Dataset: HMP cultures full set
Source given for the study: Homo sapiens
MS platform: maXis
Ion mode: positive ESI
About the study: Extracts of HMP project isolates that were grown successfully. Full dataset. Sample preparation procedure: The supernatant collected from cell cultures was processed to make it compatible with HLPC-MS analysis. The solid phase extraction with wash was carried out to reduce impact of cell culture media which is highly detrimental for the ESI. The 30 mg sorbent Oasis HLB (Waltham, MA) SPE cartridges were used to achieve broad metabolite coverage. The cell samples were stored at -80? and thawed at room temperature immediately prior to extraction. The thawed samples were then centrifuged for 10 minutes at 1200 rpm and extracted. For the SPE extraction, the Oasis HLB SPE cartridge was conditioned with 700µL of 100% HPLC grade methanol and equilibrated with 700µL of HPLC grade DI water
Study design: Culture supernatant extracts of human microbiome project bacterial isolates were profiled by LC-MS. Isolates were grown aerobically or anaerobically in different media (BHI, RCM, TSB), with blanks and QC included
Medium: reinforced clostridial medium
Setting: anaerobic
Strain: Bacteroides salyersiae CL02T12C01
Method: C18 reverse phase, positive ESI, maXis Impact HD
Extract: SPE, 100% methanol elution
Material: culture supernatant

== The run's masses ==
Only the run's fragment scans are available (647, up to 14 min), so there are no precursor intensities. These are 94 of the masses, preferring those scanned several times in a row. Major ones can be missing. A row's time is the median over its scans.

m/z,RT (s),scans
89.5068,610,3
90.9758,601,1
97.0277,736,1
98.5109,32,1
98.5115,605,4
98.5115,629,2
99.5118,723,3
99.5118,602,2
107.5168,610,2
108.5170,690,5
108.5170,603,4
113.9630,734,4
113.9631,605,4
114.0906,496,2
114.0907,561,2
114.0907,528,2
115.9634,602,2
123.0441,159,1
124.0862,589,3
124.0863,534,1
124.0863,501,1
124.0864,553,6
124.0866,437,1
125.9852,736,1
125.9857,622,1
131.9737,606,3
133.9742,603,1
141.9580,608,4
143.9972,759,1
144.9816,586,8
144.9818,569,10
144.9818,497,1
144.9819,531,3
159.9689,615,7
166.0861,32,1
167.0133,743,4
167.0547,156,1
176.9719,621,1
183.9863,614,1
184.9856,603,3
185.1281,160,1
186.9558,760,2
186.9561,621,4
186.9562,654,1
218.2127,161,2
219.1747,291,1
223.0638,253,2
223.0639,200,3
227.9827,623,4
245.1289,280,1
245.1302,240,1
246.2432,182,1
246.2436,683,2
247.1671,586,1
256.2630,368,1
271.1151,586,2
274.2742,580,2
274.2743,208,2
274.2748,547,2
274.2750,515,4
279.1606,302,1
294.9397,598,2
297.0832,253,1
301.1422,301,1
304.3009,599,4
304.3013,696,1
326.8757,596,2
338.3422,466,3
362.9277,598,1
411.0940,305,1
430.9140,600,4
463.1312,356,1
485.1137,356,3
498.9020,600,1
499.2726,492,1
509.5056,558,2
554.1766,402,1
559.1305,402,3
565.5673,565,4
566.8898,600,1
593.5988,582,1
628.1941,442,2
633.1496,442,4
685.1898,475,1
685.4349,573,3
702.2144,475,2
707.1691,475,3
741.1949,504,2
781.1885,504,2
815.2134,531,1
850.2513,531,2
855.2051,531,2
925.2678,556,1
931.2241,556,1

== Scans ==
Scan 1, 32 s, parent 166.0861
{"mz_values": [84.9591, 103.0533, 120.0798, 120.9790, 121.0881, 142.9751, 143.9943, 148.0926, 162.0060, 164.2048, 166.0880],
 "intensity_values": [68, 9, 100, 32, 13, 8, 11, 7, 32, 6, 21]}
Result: Likely Phenylalanine, NC(Cc1ccccc1)C(=O)O (C9H11NO2, [M+H]+). Some main peaks are unassigned, so the spectrum may be mixed.

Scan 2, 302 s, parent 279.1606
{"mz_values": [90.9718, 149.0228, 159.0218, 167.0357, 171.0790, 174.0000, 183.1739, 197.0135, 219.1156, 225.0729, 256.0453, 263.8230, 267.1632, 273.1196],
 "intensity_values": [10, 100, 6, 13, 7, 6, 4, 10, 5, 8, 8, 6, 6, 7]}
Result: Ion C16H23O4+, likely [M+H]+ of C16H22O4; structure open. (p = 0.76). Class: Benzene and substituted derivatives. This scan alone may not settle the call.
Ranked candidates for C16H22O4 [M+H]+:
0.24 Dibutyl phthalate, CCCCOC(=O)c1ccccc1C(=O)OCCCC
0.04 Octyl hydrogen phthalate, CCCCCCCCOC(=O)c1ccccc1C(=O)O
0.04 Diisobutyl phthalate, CC(C)COC(=O)c1ccccc1C(=O)OCC(C)C
0.68 something else
Fragment ions:
149.0228 C8H5O3+

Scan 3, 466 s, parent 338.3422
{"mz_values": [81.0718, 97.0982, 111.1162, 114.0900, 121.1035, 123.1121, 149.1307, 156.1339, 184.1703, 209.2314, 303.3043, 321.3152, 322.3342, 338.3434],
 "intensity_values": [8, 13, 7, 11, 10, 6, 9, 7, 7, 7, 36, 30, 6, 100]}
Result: Ion C22H44NO+, likely [M+H]+ of C22H43NO; structure open.

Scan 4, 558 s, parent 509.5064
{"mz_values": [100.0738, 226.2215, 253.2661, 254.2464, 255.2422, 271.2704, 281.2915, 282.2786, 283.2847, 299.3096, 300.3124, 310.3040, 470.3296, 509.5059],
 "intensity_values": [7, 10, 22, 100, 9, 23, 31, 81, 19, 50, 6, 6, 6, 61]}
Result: Ion C32H65N2O2+, likely [M+H]+ of C32H64N2O2; structure open. This scan alone may not settle the call. (p = 0.72).
Ranked candidates for C32H64N2O2 [M+H]+:
0.47 N-[2-(tetradecanoylamino)ethyl]hexadecanamide, CCCCCCCCCCCCCCCC(=O)NCCNC(=O)CCCCCCCCCCCCC
0.53 something else
Fragment ions:
509.5059 C32H65N2O2+ precursor
282.2786 C18H36NO+
255.2422 C15H31N2O+
254.2464 C16H32NO+

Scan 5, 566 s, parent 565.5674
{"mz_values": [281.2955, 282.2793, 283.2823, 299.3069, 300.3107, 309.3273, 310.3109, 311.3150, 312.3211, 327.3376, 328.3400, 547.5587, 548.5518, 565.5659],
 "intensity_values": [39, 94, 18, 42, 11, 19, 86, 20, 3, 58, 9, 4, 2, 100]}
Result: Likely N-[2-(hexadecanoylamino)ethyl]octadecanamide, CCCCCCCCCCCCCCCCCC(=O)NCCNC(=O)CCCCCCCCCCCCCCC or a close isomer (C36H72N2O2, [M+H]+). (p = 0.73). Class: Fatty Acyls.
Fragment ions:
565.5659 C36H73N2O2+ precursor
547.5587 C36H71N2O+ loss of H2O
327.3376 C20H43N2O+
310.3109 C20H40NO+
309.3273 C20H41N2+
299.3069 C18H39N2O+
282.2793 C18H36NO+
281.2955 C18H37N2+

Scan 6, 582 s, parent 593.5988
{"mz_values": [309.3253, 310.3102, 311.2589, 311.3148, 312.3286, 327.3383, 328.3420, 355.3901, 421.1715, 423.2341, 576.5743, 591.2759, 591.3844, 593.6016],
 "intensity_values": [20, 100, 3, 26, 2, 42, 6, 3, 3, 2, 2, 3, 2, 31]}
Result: Likely CCCCCCCCCCCCCCCCCC(=O)NCCNC(=O)CCCCCCCCCCCCCCCCC or a close isomer (C38H76N2O2, [M+H]+). (p = 0.74).
Fragment ions:
593.6016 C38H77N2O2+ precursor
327.3383 C20H43N2O+
310.3102 C20H40NO+
309.3253 C20H41N2+

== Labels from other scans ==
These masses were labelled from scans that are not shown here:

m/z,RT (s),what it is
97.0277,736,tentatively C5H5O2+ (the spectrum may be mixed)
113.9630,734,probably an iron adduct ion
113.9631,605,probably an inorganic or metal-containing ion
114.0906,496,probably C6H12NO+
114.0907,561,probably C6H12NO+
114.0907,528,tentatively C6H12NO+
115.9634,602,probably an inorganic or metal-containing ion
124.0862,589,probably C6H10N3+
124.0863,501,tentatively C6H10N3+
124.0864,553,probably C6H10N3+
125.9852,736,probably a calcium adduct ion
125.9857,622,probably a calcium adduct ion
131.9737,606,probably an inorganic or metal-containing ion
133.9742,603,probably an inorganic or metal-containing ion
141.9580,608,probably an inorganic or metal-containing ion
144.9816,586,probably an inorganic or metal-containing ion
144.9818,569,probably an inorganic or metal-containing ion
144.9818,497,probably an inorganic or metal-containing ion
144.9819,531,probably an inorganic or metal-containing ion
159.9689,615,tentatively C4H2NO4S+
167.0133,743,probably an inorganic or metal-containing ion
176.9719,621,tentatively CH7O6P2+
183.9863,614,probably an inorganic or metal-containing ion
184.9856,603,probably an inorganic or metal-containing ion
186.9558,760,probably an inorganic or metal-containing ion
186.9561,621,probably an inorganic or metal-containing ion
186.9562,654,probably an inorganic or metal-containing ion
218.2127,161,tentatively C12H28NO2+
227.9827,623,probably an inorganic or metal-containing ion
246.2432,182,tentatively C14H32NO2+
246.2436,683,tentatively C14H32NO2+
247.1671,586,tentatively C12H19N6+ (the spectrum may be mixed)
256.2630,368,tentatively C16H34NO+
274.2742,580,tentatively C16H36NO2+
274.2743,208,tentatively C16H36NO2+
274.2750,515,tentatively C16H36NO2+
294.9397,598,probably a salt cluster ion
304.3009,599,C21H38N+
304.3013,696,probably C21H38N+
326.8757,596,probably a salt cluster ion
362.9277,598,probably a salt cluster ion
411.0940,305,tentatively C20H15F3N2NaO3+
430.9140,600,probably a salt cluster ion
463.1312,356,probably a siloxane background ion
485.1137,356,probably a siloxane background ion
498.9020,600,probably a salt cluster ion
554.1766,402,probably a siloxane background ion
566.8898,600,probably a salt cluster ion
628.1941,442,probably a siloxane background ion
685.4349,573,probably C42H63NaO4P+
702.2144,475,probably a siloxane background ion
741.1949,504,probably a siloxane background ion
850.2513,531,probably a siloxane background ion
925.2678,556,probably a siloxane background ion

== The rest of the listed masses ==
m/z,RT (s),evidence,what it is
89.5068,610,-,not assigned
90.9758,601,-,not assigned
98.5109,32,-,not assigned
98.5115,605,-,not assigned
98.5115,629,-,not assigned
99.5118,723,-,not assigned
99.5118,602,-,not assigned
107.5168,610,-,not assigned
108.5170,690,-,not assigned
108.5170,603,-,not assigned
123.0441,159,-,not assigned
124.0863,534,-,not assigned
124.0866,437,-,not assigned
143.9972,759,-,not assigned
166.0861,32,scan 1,"likely Phenylalanine, C9H11NO2 [M+H]+ (the spectrum may be mixed)"
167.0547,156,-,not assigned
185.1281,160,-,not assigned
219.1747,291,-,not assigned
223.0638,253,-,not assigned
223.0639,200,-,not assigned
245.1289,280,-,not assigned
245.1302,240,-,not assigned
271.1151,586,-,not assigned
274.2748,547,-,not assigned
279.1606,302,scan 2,probably C16H22O4 [M+H]+
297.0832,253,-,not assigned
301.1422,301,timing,probably [M+Na]+ of the molecule that gives 279.1606 (C16H22O4)
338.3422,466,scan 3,probably C22H43NO [M+H]+
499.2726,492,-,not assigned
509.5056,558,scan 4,probably C32H64N2O2 [M+H]+
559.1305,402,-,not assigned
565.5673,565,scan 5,"likely N-[2-(hexadecanoylamino)ethyl]octadecanamide or an isomer, C36H72N2O2 [M+H]+, usually a lab contaminant"
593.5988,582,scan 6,"likely CCCCCCCCCCCCCCCCCC(=O)NCCNC(=O)CCCCCCCCCCCCCCCCC or an isomer, C38H76N2O2 [M+H]+, usually a lab contaminant"
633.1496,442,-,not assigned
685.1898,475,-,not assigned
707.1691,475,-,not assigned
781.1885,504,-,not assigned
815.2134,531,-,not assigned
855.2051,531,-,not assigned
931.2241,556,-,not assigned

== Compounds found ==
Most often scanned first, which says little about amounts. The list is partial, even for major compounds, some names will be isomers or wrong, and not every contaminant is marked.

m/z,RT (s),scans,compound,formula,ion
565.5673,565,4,"likely N-[2-(hexadecanoylamino)ethyl]octadecanamide or an isomer, usually a lab contaminant",C36H72N2O2,[M+H]+
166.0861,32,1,likely Phenylalanine (the spectrum may be mixed),C9H11NO2,[M+H]+
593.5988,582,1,"likely CCCCCCCCCCCCCCCCCC(=O)NCCNC(=O)CCCCCCCCCCCCCCCCC or an isomer, usually a lab contaminant",C38H76N2O2,[M+H]+